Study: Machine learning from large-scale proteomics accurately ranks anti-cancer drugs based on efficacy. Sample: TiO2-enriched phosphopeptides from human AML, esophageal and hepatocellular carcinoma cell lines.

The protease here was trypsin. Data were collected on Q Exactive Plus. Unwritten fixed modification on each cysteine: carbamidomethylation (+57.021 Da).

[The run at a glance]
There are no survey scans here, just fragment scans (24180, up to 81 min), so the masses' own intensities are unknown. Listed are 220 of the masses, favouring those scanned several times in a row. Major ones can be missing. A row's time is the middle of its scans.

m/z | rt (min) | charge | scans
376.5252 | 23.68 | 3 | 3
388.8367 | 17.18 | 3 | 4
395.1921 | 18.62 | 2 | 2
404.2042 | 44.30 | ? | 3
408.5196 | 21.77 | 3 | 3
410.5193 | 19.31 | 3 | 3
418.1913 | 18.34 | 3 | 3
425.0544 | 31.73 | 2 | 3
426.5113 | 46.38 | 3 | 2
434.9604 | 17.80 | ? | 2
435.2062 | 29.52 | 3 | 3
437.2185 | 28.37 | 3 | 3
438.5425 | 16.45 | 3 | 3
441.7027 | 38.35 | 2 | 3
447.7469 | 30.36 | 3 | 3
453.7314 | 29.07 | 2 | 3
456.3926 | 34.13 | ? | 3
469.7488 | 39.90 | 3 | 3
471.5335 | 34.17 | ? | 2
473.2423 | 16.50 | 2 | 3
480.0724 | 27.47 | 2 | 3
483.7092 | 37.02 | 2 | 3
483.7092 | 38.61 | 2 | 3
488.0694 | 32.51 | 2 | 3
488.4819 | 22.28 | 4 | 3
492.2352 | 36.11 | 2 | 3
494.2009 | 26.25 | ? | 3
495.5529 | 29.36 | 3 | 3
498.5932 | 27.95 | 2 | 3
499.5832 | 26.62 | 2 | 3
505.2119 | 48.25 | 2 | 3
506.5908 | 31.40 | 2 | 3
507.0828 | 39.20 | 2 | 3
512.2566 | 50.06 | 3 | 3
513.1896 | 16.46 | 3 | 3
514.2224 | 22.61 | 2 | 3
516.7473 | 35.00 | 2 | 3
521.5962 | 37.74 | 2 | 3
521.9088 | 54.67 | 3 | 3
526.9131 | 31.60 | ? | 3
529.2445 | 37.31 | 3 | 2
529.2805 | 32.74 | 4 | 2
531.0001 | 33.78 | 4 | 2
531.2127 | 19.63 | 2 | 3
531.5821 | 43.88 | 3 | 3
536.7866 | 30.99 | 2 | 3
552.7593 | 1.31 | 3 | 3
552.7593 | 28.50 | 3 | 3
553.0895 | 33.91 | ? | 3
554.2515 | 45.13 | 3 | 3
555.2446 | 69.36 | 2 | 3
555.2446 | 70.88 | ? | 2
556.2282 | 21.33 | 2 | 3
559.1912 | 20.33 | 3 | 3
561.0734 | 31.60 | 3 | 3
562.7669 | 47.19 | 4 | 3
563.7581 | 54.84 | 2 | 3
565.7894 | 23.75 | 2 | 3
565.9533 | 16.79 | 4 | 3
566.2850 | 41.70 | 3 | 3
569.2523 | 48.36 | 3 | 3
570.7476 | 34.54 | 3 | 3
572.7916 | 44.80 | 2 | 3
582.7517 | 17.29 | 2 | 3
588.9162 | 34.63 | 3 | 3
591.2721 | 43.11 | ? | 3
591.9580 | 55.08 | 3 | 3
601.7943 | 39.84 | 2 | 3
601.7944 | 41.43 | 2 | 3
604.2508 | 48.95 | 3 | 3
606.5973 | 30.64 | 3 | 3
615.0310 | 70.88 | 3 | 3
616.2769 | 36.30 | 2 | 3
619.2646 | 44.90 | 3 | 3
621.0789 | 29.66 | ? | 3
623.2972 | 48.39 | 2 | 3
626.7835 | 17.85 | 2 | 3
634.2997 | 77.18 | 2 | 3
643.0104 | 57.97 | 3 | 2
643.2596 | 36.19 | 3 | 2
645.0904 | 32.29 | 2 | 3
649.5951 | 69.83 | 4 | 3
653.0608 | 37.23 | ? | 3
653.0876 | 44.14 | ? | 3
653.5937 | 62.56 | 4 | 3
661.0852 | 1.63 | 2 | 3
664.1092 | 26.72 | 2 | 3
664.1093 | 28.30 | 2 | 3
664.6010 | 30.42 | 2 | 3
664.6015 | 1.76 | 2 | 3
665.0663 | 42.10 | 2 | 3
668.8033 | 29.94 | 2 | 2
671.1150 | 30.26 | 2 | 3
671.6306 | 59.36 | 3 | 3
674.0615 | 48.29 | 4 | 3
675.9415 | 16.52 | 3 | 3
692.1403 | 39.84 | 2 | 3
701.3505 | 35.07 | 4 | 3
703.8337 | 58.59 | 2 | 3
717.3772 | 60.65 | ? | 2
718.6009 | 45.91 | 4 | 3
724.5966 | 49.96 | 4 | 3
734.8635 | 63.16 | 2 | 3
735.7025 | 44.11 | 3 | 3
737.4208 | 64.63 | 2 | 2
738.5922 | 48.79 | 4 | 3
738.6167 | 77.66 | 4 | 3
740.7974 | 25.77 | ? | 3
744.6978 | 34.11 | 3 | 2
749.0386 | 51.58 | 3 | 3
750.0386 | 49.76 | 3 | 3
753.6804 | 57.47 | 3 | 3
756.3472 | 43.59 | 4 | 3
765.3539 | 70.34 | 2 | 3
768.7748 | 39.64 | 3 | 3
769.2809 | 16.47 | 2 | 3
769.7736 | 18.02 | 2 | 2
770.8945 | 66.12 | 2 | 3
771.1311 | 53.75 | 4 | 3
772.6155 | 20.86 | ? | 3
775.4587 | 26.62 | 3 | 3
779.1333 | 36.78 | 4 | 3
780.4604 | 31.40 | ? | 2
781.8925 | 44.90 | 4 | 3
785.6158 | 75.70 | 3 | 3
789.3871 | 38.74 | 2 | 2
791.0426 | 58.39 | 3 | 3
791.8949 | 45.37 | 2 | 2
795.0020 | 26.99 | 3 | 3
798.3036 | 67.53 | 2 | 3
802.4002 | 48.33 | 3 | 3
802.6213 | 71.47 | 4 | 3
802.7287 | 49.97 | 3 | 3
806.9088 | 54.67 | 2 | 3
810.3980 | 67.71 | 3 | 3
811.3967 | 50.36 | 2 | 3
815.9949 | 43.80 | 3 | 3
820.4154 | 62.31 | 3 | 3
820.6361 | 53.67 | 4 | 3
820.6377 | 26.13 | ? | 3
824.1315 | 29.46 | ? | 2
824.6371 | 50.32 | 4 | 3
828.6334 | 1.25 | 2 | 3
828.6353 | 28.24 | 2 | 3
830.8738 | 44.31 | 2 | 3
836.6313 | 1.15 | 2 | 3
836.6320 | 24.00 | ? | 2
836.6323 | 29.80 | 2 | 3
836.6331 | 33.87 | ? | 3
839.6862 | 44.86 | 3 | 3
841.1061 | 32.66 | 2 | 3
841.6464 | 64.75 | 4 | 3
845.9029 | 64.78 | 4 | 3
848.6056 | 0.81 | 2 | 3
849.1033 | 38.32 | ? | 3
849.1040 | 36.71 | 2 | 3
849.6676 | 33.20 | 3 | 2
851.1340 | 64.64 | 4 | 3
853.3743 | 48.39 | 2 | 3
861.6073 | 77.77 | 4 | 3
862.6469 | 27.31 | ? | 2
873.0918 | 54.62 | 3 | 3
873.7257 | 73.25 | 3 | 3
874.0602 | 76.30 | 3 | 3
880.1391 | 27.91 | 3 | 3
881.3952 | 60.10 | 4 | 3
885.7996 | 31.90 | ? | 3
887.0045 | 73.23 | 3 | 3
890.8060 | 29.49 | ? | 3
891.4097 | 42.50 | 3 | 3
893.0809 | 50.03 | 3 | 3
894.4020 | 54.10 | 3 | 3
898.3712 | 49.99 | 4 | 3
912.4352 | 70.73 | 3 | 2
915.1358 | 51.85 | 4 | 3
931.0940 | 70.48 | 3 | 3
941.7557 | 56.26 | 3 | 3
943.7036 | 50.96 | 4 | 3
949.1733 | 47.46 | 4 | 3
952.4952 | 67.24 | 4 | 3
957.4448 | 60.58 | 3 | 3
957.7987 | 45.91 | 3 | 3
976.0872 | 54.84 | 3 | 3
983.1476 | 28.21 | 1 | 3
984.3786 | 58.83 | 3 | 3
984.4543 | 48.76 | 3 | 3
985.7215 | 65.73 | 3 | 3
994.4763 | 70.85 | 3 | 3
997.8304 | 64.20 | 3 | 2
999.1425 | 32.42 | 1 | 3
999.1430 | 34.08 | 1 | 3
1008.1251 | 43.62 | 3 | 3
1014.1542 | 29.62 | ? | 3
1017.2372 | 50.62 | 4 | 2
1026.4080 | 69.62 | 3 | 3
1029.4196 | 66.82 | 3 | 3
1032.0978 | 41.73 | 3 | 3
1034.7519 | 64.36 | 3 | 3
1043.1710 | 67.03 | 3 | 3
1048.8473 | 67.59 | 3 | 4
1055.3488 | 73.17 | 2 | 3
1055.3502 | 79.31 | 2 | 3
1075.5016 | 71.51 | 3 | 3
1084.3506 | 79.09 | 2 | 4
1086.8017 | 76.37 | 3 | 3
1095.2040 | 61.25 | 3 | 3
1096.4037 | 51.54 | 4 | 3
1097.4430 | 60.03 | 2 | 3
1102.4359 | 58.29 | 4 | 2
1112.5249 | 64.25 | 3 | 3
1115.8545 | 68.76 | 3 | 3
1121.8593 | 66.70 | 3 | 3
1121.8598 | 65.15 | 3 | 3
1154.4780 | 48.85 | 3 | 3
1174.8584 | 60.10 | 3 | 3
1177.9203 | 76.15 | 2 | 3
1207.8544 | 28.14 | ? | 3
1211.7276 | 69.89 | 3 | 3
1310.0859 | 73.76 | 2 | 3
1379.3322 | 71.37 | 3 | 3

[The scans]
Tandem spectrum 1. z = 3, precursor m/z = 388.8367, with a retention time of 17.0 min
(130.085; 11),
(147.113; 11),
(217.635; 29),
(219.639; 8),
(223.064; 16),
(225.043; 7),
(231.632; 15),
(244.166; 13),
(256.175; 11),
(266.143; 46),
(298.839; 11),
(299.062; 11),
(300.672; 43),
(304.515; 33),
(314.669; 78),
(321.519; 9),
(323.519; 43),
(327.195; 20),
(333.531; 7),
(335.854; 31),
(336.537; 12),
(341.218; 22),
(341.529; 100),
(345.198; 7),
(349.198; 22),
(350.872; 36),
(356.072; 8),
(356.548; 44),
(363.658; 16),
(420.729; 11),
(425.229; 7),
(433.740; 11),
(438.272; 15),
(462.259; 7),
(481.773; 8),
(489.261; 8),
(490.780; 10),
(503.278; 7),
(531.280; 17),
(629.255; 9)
Peak labels:
m/z 147.113: y1+
m/z 244.166: y2+
m/z 341.218: y3+
m/z 438.272: y4+
m/z 219.639: y4++
m/z 256.175: b2+
m/z 130.085: y1-NH3+
m/z 462.259: b4-H3PO4+
m/z 231.632: b4-H3PO4++
m/z 629.255: b5-H3PO4+
m/z 363.658: b6-H3PO4++
Candidate: RVS(+79.97)HS(+79.97)PPPK, probability 0.99
From: Serine/arginine repetitive matrix protein 1 (SRRM1, Q8IYB3)

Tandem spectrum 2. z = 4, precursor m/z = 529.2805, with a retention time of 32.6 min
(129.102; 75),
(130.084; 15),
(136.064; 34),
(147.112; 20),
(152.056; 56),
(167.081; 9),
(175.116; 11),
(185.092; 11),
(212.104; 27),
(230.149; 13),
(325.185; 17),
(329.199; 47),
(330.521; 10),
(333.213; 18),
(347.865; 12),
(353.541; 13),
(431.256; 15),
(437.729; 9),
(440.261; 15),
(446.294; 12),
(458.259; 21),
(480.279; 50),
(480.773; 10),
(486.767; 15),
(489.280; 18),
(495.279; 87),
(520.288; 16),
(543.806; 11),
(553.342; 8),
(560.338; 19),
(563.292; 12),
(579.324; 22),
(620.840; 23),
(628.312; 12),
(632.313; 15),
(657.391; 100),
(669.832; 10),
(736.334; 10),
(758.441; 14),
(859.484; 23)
Peak labels:
m/z 147.112: y1+
m/z 333.213: y3+
m/z 446.294: y4+
m/z 560.338: y5+
m/z 657.391: y6+
m/z 329.199: y6++
m/z 758.441: y7+
m/z 859.484: y8+
m/z 230.149: b2+
m/z 628.312: b11++
m/z 129.102: y1-H2O+
m/z 130.084: y1-NH3+
m/z 495.279: b9-H3PO4++
m/z 543.806: b10-H3PO4++
m/z 579.324: b11-H3PO4++
m/z 669.832: b12-H2O++
m/z 212.104: internal PN
m/z 325.185: internal PNI
m/z 563.292: internal PPRPD
Candidate: KTKPPRPDS(+79.97)PATTPNISVK, probability 0.98
From: ETS-related transcription factor Elf-1 (ELF1, P32519)

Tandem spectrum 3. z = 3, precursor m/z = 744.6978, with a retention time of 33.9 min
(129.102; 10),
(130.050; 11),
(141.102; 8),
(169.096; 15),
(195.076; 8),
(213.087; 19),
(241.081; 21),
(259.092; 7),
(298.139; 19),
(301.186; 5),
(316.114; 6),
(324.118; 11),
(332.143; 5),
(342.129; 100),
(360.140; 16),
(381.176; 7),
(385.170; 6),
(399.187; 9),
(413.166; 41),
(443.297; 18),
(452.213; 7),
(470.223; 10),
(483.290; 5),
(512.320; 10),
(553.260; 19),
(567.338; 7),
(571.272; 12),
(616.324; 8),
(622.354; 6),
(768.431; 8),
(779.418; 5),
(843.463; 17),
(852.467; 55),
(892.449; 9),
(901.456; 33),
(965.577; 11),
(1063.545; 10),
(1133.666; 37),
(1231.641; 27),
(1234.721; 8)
Peak labels:
m/z 443.297: y4+
m/z 1063.545: y9+
m/z 1231.641: y11+
m/z 616.324: y11++
m/z 901.456: y17++
m/z 130.050: b1+
m/z 259.092: b2+
m/z 360.140: b3+
m/z 129.102: y1-H2O+
m/z 512.320: y5-H3PO4+
m/z 965.577: y9-H3PO4+
m/z 483.290: y9-H3PO4++
m/z 1133.666: y11-H3PO4+
m/z 567.338: y11-H3PO4++
m/z 1234.721: y12-H3PO4+
m/z 852.467: y17-H3PO4++
m/z 892.449: y17-H2O++
m/z 241.081: b2-H2O+
m/z 342.129: b3-H2O+
m/z 413.166: b4-H2O+
m/z 332.143: a3+
m/z 141.102: internal AP-CO
m/z 169.096: internal AP
m/z 298.139: internal PAE
m/z 399.187: internal ETAP
m/z 470.223: internal PAETA
m/z 571.272: internal PAETAT
m/z 622.354: internal PAPVEK
Candidate: (+42.01)-SETAPAETATPAPVEKS(+79.97)PAKK, probability 0.99
From: Histone H1.5 (H1-5, P16401)

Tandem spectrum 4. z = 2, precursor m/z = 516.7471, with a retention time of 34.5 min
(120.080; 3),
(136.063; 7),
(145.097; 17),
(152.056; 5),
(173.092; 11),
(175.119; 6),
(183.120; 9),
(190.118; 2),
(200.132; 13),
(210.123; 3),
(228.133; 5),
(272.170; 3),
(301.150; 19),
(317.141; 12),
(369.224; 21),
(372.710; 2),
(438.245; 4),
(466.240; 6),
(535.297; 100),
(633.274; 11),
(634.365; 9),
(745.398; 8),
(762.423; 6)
Peak labels:
m/z 175.119: y1+
m/z 272.170: y2+
m/z 369.224: y3+
m/z 633.274: y5+
m/z 317.141: y5++
m/z 173.092: b2+
m/z 301.150: b3+
m/z 438.245: y4-H3PO4+
m/z 535.297: y5-H3PO4+
m/z 634.365: y6-H3PO4+
m/z 762.423: y7-H3PO4+
m/z 145.097: a2+
m/z 228.133: internal QV
Candidate: TAQVPS(+79.97)PPR, probability 0.99
From: Apoptotic chromatin condensation inducer in the nucleus (ACIN1, Q9UKV3)

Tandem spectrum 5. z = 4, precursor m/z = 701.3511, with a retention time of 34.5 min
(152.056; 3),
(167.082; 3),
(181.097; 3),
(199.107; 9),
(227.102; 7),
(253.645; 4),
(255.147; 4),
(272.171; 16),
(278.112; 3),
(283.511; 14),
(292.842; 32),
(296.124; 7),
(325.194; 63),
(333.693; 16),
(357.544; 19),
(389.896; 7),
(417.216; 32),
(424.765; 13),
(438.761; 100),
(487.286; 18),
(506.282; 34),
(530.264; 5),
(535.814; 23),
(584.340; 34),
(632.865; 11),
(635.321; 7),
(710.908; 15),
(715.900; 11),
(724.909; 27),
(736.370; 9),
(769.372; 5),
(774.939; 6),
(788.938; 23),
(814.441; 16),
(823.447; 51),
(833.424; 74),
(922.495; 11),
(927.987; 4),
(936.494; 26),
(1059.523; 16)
Peak labels:
m/z 272.171: y2+
m/z 506.282: y4+
m/z 253.645: y4++
m/z 635.321: y5+
m/z 736.370: y6+
m/z 833.424: y7+
m/z 417.216: y7++
m/z 1059.523: y9+
m/z 530.264: y9++
m/z 333.693: b6++
m/z 255.147: b7+++
m/z 438.761: b8++
m/z 292.842: b8+++
m/z 487.286: b9++
m/z 325.194: b9+++
m/z 535.814: b10++
m/z 357.544: b10+++
m/z 584.340: b11++
m/z 389.896: b11+++
m/z 632.865: b12++
m/z 724.909: b14++
m/z 788.938: b15++
m/z 769.372: y14-H3PO4++
m/z 715.900: b14-H2O++
m/z 823.447: b16-H3PO4++
m/z 936.494: b18-H3PO4++
m/z 181.097: internal PT-H2O
m/z 199.107: internal PT
m/z 227.102: internal PE
Candidate: RRPGAQPLPPPPPSQS(+79.97)PEPTEPHPR, probability 0.98
From: Methyl-CpG-binding domain protein 1 (MBD1, Q9UIS9)

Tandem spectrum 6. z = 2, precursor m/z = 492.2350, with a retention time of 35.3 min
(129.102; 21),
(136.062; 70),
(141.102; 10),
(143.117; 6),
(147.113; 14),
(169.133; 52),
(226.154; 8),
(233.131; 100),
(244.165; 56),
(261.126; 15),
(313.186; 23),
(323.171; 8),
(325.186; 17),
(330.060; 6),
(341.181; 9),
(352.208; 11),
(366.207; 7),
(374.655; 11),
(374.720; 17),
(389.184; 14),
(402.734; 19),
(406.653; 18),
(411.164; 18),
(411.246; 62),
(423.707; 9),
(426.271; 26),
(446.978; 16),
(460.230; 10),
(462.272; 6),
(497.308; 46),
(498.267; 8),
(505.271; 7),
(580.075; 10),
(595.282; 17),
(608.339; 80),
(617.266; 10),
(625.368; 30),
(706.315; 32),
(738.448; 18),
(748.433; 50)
Peak labels:
m/z 147.113: y1+
m/z 244.165: y2+
m/z 411.164: y3+
m/z 595.282: y5+
m/z 261.126: b2+
m/z 389.184: b3+
m/z 129.102: y1-H2O+
m/z 226.154: y2-H2O+
m/z 313.186: y3-H3PO4+
m/z 426.271: y4-H3PO4+
m/z 497.308: y5-H3PO4+
m/z 625.368: y6-H3PO4+
m/z 706.315: y6-NH3+
m/z 738.448: y7-H3PO4+
m/z 325.186: b3-CH4SO+
m/z 233.131: a2+
Candidate: M(+15.99)LQAIS(+79.97)PK, probability 0.60; M(+15.99)LQALS(+79.97)PK, probability 0.40
The I/L forms fit the peaks equally well.
From: Choline-phosphate cytidylyltransferase A (PCYT1A, P49585) (or a close relative)

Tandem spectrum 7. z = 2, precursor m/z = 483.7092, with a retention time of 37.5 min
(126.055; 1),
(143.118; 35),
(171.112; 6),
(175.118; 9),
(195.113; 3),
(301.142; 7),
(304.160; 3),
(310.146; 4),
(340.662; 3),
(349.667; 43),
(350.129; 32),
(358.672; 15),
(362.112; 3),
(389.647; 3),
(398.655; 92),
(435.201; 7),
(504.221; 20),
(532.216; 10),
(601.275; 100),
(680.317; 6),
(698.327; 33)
Peak labels:
m/z 175.118: y1+
m/z 304.160: y2+
m/z 435.201: y3+
m/z 350.129: y5++
m/z 398.655: y6++
m/z 171.112: b2+
m/z 532.216: b5+
m/z 504.221: y4-H3PO4+
m/z 601.275: y5-H3PO4+
m/z 301.142: y5-H3PO4++
m/z 698.327: y6-H3PO4+
m/z 349.667: y6-H3PO4++
m/z 389.647: y6-H2O++
m/z 143.118: a2+
m/z 195.113: internal PP
m/z 362.112: internal PPS(+79.97)
Candidate: GLPPS(+79.97)MER, probability 0.99
From: RNA-binding motif protein, X chromosome (RBMX, P38159)

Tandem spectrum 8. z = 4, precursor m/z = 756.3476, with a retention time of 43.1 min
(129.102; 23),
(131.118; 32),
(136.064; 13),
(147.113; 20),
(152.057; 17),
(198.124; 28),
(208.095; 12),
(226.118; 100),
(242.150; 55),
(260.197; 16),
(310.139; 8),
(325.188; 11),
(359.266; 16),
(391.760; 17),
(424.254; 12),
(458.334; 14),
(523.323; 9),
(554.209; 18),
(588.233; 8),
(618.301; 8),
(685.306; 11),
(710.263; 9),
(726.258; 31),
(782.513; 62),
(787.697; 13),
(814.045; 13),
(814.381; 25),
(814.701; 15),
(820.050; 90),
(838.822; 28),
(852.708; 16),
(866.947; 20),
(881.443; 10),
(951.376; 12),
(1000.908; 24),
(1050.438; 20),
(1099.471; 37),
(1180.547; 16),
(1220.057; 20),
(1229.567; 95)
Peak labels:
m/z 147.113: y1+
m/z 260.197: y2+
m/z 359.266: y3+
m/z 458.334: y4+
m/z 782.513: y7+
m/z 391.760: y7++
m/z 852.708: y22+++
m/z 242.150: b2+
m/z 129.102: y1-H2O+
m/z 866.947: y15-H3PO4++
m/z 1229.567: y22-H3PO4++
m/z 310.139: internal PPD
m/z 325.188: internal PQV
m/z 424.254: internal PQVV
m/z 523.323: internal PQVVV
m/z 554.209: internal PPDED
Candidate: IQPQPPDEDGDHS(+79.97)DKEDEQPQVVVLK, probability 0.90
From: Uncharacterized protein KIAA1143 (KIAA1143, Q96AT1)

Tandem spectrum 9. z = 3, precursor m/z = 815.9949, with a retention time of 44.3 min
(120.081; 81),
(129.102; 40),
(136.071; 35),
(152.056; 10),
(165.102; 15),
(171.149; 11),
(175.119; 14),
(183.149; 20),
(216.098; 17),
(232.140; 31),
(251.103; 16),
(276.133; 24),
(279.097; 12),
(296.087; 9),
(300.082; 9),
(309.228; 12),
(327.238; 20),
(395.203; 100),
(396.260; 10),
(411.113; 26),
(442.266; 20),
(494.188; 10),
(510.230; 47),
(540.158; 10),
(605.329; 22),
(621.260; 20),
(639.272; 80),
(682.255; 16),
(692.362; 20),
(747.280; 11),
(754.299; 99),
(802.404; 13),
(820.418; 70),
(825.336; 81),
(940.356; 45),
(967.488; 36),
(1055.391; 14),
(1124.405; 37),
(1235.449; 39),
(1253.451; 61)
Peak labels:
m/z 175.119: y1+
m/z 232.140: y2+
m/z 395.203: y3+
m/z 510.230: y4+
m/z 639.272: y5+
m/z 754.299: y6+
m/z 825.336: y7+
m/z 940.356: y8+
m/z 1055.391: y9+
m/z 327.238: b3+
m/z 442.266: b4+
m/z 605.329: b5+
m/z 692.362: b6+
m/z 820.418: b7+
m/z 967.488: b8+
m/z 621.260: y5-H2O+
m/z 1124.405: y10-H3PO4+
m/z 1253.451: y11-H3PO4+
m/z 309.228: b3-H2O+
m/z 802.404: b7-H2O+
m/z 216.098: internal SQ
m/z 251.103: internal YS
m/z 276.133: internal QF
m/z 279.097: internal DY
m/z 494.188: internal DYSQ
m/z 120.081: imm. F
Candidate: KVVDYSQFQES(+79.97)DDADEDYGR, probability 0.99
From: Nuclear ubiquitous casein and cyclin-dependent kinase substrate 1 (NUCKS1, Q9H1E3)

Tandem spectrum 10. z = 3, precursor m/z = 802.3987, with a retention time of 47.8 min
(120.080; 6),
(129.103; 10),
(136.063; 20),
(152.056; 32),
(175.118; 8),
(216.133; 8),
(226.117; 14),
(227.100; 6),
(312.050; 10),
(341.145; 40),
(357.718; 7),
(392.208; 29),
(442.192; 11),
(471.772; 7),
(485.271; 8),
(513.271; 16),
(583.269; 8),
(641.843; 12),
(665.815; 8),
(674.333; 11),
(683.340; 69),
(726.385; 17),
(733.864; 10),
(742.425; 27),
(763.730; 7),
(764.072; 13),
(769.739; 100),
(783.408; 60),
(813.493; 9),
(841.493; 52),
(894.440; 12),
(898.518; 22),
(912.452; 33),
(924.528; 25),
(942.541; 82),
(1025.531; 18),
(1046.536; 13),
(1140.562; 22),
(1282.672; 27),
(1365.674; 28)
Peak labels:
m/z 742.425: b6+
m/z 841.493: b7+
m/z 942.541: b8+
m/z 471.772: b8++
m/z 1282.672: b11+
m/z 641.843: b11++
m/z 1046.536: b19++
m/z 129.103: y1-H2O+
m/z 216.133: y2-H3PO4+
m/z 726.385: y7-H3PO4+
m/z 783.408: y8-H3PO4+
m/z 392.208: y8-H3PO4++
m/z 912.452: y9-H3PO4+
m/z 1025.531: y10-H3PO4+
m/z 513.271: y10-H3PO4++
m/z 1140.562: y11-H3PO4+
m/z 1365.674: y13-H3PO4+
m/z 683.340: y13-H3PO4++
m/z 733.864: y14-H3PO4++
m/z 924.528: b8-H2O+
m/z 813.493: a7+
m/z 769.739: p-H3PO4+++
m/z 226.117: internal PQ
m/z 341.145: internal PQD
m/z 442.192: internal TPQD
m/z 583.269: internal PQDLE
m/z 120.080: imm. F
Candidate: FLREPVVTPQDLEGPGRAES(+79.97)K, probability 0.90
From: Microtubule-associated protein 1S (MAP1S, Q66K74)

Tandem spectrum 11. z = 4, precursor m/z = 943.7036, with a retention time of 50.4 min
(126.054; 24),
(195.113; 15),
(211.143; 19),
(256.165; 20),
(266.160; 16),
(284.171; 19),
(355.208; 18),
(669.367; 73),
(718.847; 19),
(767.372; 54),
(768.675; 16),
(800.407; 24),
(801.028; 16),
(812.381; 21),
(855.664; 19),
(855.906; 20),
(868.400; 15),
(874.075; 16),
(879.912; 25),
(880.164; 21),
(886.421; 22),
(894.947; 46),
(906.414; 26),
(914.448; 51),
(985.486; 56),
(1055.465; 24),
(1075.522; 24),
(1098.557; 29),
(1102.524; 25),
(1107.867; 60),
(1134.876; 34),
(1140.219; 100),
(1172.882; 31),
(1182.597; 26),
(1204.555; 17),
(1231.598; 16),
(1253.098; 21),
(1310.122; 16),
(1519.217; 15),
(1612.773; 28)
Peak labels:
m/z 284.171: y2+
m/z 355.208: y3+
m/z 669.367: y7+
m/z 800.407: y8+
m/z 914.448: y9+
m/z 985.486: y10+
m/z 767.372: y15++
m/z 1231.598: y23++
m/z 1172.882: y32+++
m/z 879.912: y32++++
m/z 256.165: b3+
m/z 266.160: y2-H2O+
m/z 1612.773: y16-H2O+
m/z 886.421: y18-NH3++
m/z 1182.597: y23-H3PO4++
m/z 195.113: internal PP
m/z 211.143: internal IP
m/z 880.164: y32++++ iso1
Candidate: AAIPPPVYEEQDRPRS(+79.97)PTGPSNSFLANMGGTVAHK, probability 0.70; AAIPPPVYEEQDRPRSPT(+79.97)GPSNSFLANMGGTVAHK, probability 0.10; AAIPPPVYEEQDRPRSPTGPS(+79.97)NSFLANMGGTVAHK, probability 0.05; AAIPPPVYEEQDRPRSPTGPSNS(+79.97)FLANMGGTVAHK, probability 0.05
These differ only in where the modification sits.
From: Splicing factor 45 (RBM17, Q96I25)

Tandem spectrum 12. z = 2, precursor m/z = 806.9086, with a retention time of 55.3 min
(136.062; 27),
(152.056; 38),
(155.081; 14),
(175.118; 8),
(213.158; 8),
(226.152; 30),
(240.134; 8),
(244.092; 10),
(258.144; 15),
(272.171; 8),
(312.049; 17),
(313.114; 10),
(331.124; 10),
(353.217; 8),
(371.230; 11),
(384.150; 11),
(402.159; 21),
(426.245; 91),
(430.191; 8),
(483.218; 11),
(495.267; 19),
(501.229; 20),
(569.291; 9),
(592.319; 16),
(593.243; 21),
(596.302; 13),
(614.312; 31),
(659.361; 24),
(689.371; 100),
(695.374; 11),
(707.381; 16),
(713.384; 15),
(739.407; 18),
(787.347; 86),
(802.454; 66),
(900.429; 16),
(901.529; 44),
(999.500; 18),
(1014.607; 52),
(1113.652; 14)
Peak labels:
m/z 175.118: y1+
m/z 272.171: y2+
m/z 426.245: y4+
m/z 593.243: y5+
m/z 787.347: y7+
m/z 900.429: y8+
m/z 999.500: y9+
m/z 244.092: b3+
m/z 331.124: b4+
m/z 402.159: b5+
m/z 501.229: b6+
m/z 614.312: b7+
m/z 713.384: b8+
m/z 495.267: y5-H3PO4+
m/z 592.319: y6-H3PO4+
m/z 689.371: y7-H3PO4+
m/z 802.454: y8-H3PO4+
m/z 901.529: y9-H3PO4+
m/z 1014.607: y10-H3PO4+
m/z 313.114: b4-H2O+
m/z 384.150: b5-H2O+
m/z 483.218: b6-H2O+
m/z 596.302: b7-H2O+
m/z 695.374: b8-H2O+
m/z 155.081: internal PG
m/z 213.158: internal VL
m/z 240.134: internal SAV-H2O
m/z 258.144: internal SAV
m/z 371.230: internal SAVL
Candidate: AGDSAVLVLPPS(+79.97)PGPR, probability 0.99
From: PDZ and LIM domain protein 2 (PDLIM2, Q96JY6)

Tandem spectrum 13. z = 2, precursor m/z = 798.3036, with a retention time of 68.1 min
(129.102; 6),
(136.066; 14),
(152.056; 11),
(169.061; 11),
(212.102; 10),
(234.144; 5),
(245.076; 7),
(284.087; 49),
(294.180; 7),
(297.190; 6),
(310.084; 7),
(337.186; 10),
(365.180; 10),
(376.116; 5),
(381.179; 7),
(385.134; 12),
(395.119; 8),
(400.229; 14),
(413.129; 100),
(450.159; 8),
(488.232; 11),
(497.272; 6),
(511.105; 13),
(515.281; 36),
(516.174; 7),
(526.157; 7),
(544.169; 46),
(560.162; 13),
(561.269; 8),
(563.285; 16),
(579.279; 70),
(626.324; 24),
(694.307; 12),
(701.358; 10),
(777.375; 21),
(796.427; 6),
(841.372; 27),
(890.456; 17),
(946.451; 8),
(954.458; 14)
Peak labels:
m/z 234.144: y2+
m/z 381.179: y3+
m/z 579.279: y5+
m/z 694.307: y6+
m/z 841.372: y7+
m/z 954.458: y8+
m/z 511.105: b4+
m/z 129.102: y1-H2O+
m/z 515.281: y5-CH4SO+
m/z 561.269: y5-H2O+
m/z 777.375: y7-CH4SO+
m/z 890.456: y8-CH4SO+
m/z 169.061: b2-H3PO4+
m/z 284.087: b3-H3PO4+
m/z 413.129: b4-H3PO4+
m/z 544.169: b5-H3PO4+
m/z 245.076: internal DE
m/z 376.116: internal DEM
Candidate: (+42.01)-S(+79.97)GDEMIFDPTM(+15.99)SK, probability 0.99
From: Eukaryotic translation initiation factor 2 subunit 2 (EIF2S2, P20042)

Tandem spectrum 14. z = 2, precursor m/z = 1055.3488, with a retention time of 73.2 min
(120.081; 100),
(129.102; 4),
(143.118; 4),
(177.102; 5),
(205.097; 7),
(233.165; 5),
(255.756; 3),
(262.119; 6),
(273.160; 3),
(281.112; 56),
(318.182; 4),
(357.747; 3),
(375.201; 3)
Peak labels:
m/z 281.112: y2+
m/z 177.102: internal GF-CO
m/z 205.097: internal GF
m/z 262.119: internal GFG
m/z 318.182: internal FGL
m/z 375.201: internal GFGL
m/z 120.081: imm. F
Candidate: KEES(+79.97)EES(+79.97)DDDMGFGLFD, probability 0.60
From: Large ribosomal subunit protein P2 (RPLP2, P05387) (or a close relative), if the peptide is right

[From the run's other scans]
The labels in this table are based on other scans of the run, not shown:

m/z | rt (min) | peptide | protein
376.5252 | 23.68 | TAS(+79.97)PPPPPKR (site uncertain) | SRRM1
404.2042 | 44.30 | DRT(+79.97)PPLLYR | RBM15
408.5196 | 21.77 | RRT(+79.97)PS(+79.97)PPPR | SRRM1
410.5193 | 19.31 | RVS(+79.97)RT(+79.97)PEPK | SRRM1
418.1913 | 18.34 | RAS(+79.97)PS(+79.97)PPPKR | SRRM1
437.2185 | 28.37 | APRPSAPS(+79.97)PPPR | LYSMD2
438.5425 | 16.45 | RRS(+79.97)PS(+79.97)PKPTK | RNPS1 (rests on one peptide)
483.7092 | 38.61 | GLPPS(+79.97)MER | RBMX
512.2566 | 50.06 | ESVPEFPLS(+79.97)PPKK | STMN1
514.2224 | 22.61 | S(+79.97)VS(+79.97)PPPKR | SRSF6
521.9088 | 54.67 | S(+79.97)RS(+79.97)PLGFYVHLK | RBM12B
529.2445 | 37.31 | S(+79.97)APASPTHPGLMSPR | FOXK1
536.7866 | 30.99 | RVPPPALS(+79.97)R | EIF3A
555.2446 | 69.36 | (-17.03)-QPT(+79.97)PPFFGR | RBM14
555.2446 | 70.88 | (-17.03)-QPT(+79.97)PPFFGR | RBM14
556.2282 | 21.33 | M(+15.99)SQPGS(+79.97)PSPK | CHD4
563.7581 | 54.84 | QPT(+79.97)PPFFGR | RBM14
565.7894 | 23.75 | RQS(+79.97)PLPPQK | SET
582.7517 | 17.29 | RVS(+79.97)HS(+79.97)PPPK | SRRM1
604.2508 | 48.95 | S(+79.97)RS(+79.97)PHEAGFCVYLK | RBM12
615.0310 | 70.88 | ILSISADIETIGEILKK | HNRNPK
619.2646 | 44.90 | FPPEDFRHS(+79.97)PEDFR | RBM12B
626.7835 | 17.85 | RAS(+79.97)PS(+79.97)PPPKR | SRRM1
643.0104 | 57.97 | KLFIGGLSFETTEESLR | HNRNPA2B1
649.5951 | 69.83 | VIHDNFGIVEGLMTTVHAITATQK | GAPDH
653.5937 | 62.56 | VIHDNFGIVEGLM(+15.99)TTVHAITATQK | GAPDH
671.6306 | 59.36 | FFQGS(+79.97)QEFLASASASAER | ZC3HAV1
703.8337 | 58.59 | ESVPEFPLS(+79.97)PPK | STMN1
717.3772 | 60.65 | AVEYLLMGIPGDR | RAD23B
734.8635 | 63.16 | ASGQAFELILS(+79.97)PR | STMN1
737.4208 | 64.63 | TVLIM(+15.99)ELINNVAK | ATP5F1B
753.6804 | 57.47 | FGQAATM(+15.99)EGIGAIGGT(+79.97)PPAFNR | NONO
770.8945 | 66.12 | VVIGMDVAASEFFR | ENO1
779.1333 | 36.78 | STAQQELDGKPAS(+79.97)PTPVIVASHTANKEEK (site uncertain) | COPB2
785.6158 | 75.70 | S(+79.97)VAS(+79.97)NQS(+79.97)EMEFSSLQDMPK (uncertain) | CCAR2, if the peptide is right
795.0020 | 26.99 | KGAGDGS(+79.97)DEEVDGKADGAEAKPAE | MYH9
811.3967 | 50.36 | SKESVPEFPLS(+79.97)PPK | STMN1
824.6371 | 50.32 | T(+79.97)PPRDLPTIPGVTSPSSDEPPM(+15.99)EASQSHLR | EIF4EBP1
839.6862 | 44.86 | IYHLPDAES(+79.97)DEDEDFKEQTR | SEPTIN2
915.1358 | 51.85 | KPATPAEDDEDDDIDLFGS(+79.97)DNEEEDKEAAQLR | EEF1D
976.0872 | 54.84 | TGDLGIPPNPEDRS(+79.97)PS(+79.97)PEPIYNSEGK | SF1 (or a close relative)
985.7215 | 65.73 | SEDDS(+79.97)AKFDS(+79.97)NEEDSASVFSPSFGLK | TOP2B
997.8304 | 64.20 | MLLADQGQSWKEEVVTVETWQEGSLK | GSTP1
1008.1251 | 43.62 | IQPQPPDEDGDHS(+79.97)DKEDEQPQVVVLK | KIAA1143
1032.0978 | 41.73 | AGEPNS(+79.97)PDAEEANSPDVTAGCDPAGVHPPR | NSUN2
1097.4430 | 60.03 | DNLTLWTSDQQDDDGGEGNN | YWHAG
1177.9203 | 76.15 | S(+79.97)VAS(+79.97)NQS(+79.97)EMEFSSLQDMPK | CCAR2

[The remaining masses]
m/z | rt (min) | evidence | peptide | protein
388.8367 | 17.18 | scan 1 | RVS(+79.97)HS(+79.97)PPPK | SRRM1
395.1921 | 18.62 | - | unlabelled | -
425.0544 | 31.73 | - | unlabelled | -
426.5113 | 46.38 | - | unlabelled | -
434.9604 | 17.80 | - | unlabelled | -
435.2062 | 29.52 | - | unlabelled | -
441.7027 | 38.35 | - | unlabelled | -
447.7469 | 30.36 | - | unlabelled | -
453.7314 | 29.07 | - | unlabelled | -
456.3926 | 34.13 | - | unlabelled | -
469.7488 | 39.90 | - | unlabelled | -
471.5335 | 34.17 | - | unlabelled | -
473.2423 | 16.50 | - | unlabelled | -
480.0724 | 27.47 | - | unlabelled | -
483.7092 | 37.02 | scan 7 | GLPPS(+79.97)MER | RBMX
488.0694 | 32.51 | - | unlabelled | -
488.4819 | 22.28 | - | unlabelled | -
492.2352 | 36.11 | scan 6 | M(+15.99)LQAIS(+79.97)PK (I or L uncertain) | PCYT1A (or a close relative)
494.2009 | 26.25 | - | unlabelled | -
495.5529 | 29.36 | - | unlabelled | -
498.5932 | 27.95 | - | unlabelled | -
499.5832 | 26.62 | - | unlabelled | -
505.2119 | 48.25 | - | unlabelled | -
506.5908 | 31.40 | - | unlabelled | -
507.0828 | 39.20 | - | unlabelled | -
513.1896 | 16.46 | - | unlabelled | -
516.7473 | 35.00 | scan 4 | TAQVPS(+79.97)PPR | ACIN1
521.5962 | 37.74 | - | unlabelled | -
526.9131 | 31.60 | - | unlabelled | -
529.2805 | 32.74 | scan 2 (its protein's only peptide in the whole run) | KTKPPRPDS(+79.97)PATTPNISVK | ELF1 (rests on one peptide)
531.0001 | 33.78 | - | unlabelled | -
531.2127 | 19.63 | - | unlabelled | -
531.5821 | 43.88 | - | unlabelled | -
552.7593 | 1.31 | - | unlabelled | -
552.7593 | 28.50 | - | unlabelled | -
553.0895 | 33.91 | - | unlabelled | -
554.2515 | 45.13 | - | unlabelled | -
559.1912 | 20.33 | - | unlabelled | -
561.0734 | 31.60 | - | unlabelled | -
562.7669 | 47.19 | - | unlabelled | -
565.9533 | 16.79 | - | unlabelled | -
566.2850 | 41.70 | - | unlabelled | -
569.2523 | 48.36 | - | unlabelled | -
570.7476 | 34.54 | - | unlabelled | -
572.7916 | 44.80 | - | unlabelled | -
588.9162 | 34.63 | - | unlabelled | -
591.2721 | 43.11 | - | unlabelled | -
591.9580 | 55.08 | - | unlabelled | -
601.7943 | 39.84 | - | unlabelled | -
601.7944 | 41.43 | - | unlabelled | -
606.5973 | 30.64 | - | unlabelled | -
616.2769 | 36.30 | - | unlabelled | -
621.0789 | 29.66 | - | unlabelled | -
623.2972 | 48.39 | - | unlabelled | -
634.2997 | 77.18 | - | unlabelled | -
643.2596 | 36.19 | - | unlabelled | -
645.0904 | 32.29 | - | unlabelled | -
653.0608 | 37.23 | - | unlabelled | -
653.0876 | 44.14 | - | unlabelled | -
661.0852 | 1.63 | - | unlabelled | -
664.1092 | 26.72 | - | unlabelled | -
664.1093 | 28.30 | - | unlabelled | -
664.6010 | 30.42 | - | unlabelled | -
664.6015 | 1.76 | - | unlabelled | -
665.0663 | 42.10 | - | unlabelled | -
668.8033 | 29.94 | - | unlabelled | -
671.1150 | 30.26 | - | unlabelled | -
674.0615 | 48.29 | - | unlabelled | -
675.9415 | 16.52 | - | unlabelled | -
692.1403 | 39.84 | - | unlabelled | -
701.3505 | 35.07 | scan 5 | RRPGAQPLPPPPPSQS(+79.97)PEPTEPHPR | MBD1
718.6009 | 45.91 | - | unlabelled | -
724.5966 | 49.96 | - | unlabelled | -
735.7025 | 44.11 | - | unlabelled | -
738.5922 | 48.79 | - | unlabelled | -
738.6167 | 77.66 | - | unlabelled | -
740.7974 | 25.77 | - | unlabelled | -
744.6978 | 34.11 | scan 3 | (+42.01)-SETAPAETATPAPVEKS(+79.97)PAKK | H1-5
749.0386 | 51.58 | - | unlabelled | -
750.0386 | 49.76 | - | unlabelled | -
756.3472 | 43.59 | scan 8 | IQPQPPDEDGDHS(+79.97)DKEDEQPQVVVLK | KIAA1143
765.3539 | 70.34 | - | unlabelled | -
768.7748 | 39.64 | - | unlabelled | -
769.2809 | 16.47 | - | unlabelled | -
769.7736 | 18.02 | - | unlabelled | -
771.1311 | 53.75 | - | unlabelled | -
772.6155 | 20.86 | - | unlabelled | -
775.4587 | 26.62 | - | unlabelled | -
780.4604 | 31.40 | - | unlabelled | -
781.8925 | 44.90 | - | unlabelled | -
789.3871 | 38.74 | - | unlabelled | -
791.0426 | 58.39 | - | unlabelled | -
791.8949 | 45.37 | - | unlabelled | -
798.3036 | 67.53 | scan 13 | (+42.01)-S(+79.97)GDEMIFDPTM(+15.99)SK | EIF2S2
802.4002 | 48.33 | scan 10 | FLREPVVTPQDLEGPGRAES(+79.97)K | MAP1S
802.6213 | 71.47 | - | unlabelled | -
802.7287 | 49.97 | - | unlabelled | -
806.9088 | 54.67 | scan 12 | AGDSAVLVLPPS(+79.97)PGPR | PDLIM2
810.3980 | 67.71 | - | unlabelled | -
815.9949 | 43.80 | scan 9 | KVVDYSQFQES(+79.97)DDADEDYGR | NUCKS1
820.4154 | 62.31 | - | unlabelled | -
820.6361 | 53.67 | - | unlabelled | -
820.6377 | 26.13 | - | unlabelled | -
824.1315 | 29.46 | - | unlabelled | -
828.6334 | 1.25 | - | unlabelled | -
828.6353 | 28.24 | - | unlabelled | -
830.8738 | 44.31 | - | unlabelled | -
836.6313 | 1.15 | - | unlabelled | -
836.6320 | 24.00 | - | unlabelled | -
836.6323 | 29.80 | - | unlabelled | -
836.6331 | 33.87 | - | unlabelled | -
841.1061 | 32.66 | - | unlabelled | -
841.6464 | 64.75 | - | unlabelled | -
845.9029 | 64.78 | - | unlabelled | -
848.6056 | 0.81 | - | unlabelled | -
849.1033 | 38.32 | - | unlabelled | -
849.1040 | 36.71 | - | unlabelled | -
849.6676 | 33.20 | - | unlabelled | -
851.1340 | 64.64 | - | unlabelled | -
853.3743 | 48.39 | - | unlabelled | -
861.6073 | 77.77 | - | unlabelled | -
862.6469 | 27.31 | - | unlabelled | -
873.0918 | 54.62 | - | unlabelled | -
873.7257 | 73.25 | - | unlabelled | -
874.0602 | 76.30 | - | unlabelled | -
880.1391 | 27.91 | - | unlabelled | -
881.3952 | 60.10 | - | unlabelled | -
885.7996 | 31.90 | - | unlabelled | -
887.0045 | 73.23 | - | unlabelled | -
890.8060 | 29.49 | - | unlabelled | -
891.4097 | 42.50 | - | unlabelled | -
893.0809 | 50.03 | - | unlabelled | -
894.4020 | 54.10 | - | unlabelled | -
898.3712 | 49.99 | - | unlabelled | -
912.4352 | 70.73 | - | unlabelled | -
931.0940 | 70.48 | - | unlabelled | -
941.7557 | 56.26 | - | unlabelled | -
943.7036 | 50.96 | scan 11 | AAIPPPVYEEQDRPRS(+79.97)PTGPSNSFLANMGGTVAHK (site uncertain) | RBM17
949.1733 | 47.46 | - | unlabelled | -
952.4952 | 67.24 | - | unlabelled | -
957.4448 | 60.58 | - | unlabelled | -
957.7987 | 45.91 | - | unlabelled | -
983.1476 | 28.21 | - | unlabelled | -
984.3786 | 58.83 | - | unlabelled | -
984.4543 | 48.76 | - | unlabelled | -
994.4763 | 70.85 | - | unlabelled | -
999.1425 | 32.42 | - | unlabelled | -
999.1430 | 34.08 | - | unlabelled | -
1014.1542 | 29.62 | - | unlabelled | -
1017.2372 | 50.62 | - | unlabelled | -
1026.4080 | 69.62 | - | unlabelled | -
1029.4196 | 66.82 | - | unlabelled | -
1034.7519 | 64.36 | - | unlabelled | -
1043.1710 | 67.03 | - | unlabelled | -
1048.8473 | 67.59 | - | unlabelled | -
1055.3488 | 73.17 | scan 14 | KEES(+79.97)EES(+79.97)DDDMGFGLFD (uncertain) | RPLP2 (or a close relative), if the peptide is right
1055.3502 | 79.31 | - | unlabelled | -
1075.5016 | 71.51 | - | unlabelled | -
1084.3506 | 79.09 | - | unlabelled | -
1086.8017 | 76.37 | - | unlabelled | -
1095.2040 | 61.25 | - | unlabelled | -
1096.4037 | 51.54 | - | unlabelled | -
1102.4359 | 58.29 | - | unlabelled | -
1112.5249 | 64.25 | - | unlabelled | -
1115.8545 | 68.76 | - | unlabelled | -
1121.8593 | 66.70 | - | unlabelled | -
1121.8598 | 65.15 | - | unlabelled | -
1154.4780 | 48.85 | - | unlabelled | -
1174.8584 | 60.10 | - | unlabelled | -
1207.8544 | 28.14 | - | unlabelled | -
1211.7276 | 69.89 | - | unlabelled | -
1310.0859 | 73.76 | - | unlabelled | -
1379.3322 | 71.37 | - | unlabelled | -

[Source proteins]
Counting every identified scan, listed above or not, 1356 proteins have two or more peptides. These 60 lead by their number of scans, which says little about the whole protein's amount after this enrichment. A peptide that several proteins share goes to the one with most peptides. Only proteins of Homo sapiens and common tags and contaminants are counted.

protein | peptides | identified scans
Nucleophosmin (NPM1, P06748) | 23 | 170
Serine/arginine repetitive matrix protein 2 (SRRM2, Q9UQ35) | 75 | 148
Serine/arginine repetitive matrix protein 1 (SRRM1, Q8IYB3) | 50 | 130
Actin, cytoplasmic 2 (ACTG1, P63261) | 23 | 53
Lymphocyte-specific protein 1 (LSP1, P33241) | 15 | 52
Alpha-enolase (ENO1, P06733) | 26 | 50
Heat shock protein HSP 90-beta (HSP90AB1, P08238) | 33 | 46
Glyceraldehyde-3-phosphate dehydrogenase (GAPDH, P04406) | 22 | 45
Bcl-2-associated transcription factor 1 (BCLAF1, Q9NYF8) | 22 | 45
Tubulin beta chain (TUBB, P07437) | 26 | 44
Eukaryotic translation initiation factor 4E-binding protein 1 (EIF4EBP1, Q13541) | 7 | 44
Nucleolin (NCL, P19338) | 25 | 42
Heat shock cognate 71 kDa protein (HSPA8, P11142) | 30 | 40
TP53-binding protein 1 (TP53BP1, Q12888) | 27 | 39
60 kDa heat shock protein, mitochondrial (HSPD1, P10809) | 22 | 39
Elongation factor 2 (EEF2, P13639) | 23 | 37
Stathmin (STMN1, P16949) | 14 | 36
Thyroid hormone receptor-associated protein 3 (THRAP3, Q9Y2W1) | 22 | 35
Heterogeneous nuclear ribonucleoprotein M (HNRNPM, P52272) | 16 | 35
Cofilin-1 (CFL1, P23528) | 15 | 35
Nuclear ubiquitous casein and cyclin-dependent kinase substrate 1 (NUCKS1, Q9H1E3) | 13 | 35
Heterogeneous nuclear ribonucleoproteins C1/C2 (HNRNPC, P07910) | 16 | 32
DNA topoisomerase 2-beta (TOP2B, Q02880) | 14 | 30
Tubulin alpha-1B chain (TUBA1B, P68363) (or a close relative) | 15 | 29
Ena/VASP-like protein (EVL, Q9UI08) | 14 | 29
Heterogeneous nuclear ribonucleoprotein K (HNRNPK, P61978) | 15 | 28
Enolase 1 (ENO1, P00924, Saccharomyces cerevisiae), a common contaminant | 14 | 28
SAM and SH3 domain-containing protein 3 (SASH3, O75995) | 11 | 28
CapZ-interacting protein (RCSD1, Q6JBY9) | 13 | 27
Heterogeneous nuclear ribonucleoprotein U (HNRNPU, Q00839) | 12 | 27
Plastin-2 (LCP1, P13796) | 20 | 26
Zinc finger CCCH domain-containing protein 13 (ZC3H13, Q5T200) | 20 | 26
Proliferation marker protein Ki-67 (MKI67, P46013) | 22 | 25
Heat shock protein HSP 90-alpha (HSP90AA1, P07900) | 18 | 25
Serine protease 1 (PRSS1, P00760, Bos taurus), a common contaminant | 14 | 25
Heterogeneous nuclear ribonucleoproteins A2/B1 (HNRNPA2B1, P22626) | 17 | 24
Fructose-bisphosphate aldolase A (ALDOA, P04075) | 15 | 24
Phosphoprotein associated with glycosphingolipid-enriched microdomains 1 (PAG1, Q9NWQ8) | 15 | 23
Histone H1.5 (H1-5, P16401) | 8 | 23
Transcription intermediary factor 1-beta (TRIM28, Q13263) | 7 | 23
Leucine-rich repeat flightless-interacting protein 1 (LRRFIP1, Q32MZ4) | 5 | 23
LIM domain only protein 7 (LMO7, Q8WWI1) | 18 | 22
Pyruvate kinase PKM (PKM, P14618) | 18 | 22
BUD13 homolog (BUD13, Q9BRD0) | 16 | 22
Large ribosomal subunit protein P2 (RPLP2, P05387) | 9 | 22
Transformer-2 protein homolog beta (TRA2B, P62995) | 8 | 22
Centrosomal protein of 170 kDa (CEP170, Q5SW79) | 18 | 21
Microtubule-associated protein 4 (MAP4, P27816) | 14 | 21
Apoptotic chromatin condensation inducer in the nucleus (ACIN1, Q9UKV3) | 14 | 21
Chromosome alignment-maintaining phosphoprotein 1 (CHAMP1, Q96JM3) | 12 | 21
Protein IWS1 homolog (IWS1, Q96ST2) | 11 | 21
Ubiquitin-like modifier-activating enzyme 1 (UBA1, P22314) | 15 | 20
Phosphoglycerate kinase 1 (PGK1, P00558) | 14 | 20
Elongation factor 1-alpha 1 (EEF1A1, P68104) (or a close relative) | 14 | 20
Nuclear receptor corepressor 2 (NCOR2, Q9Y618) | 14 | 20
Elongation factor 1-delta (EEF1D, P29692) | 9 | 20
Hepatoma-derived growth factor (HDGF, P51858) | 8 | 20
14-3-3 protein epsilon (YWHAE, P62258) | 14 | 19
RNA-binding motif protein, X chromosome (RBMX, P38159) | 12 | 19
14-3-3 protein zeta/delta (YWHAZ, P63104) | 11 | 19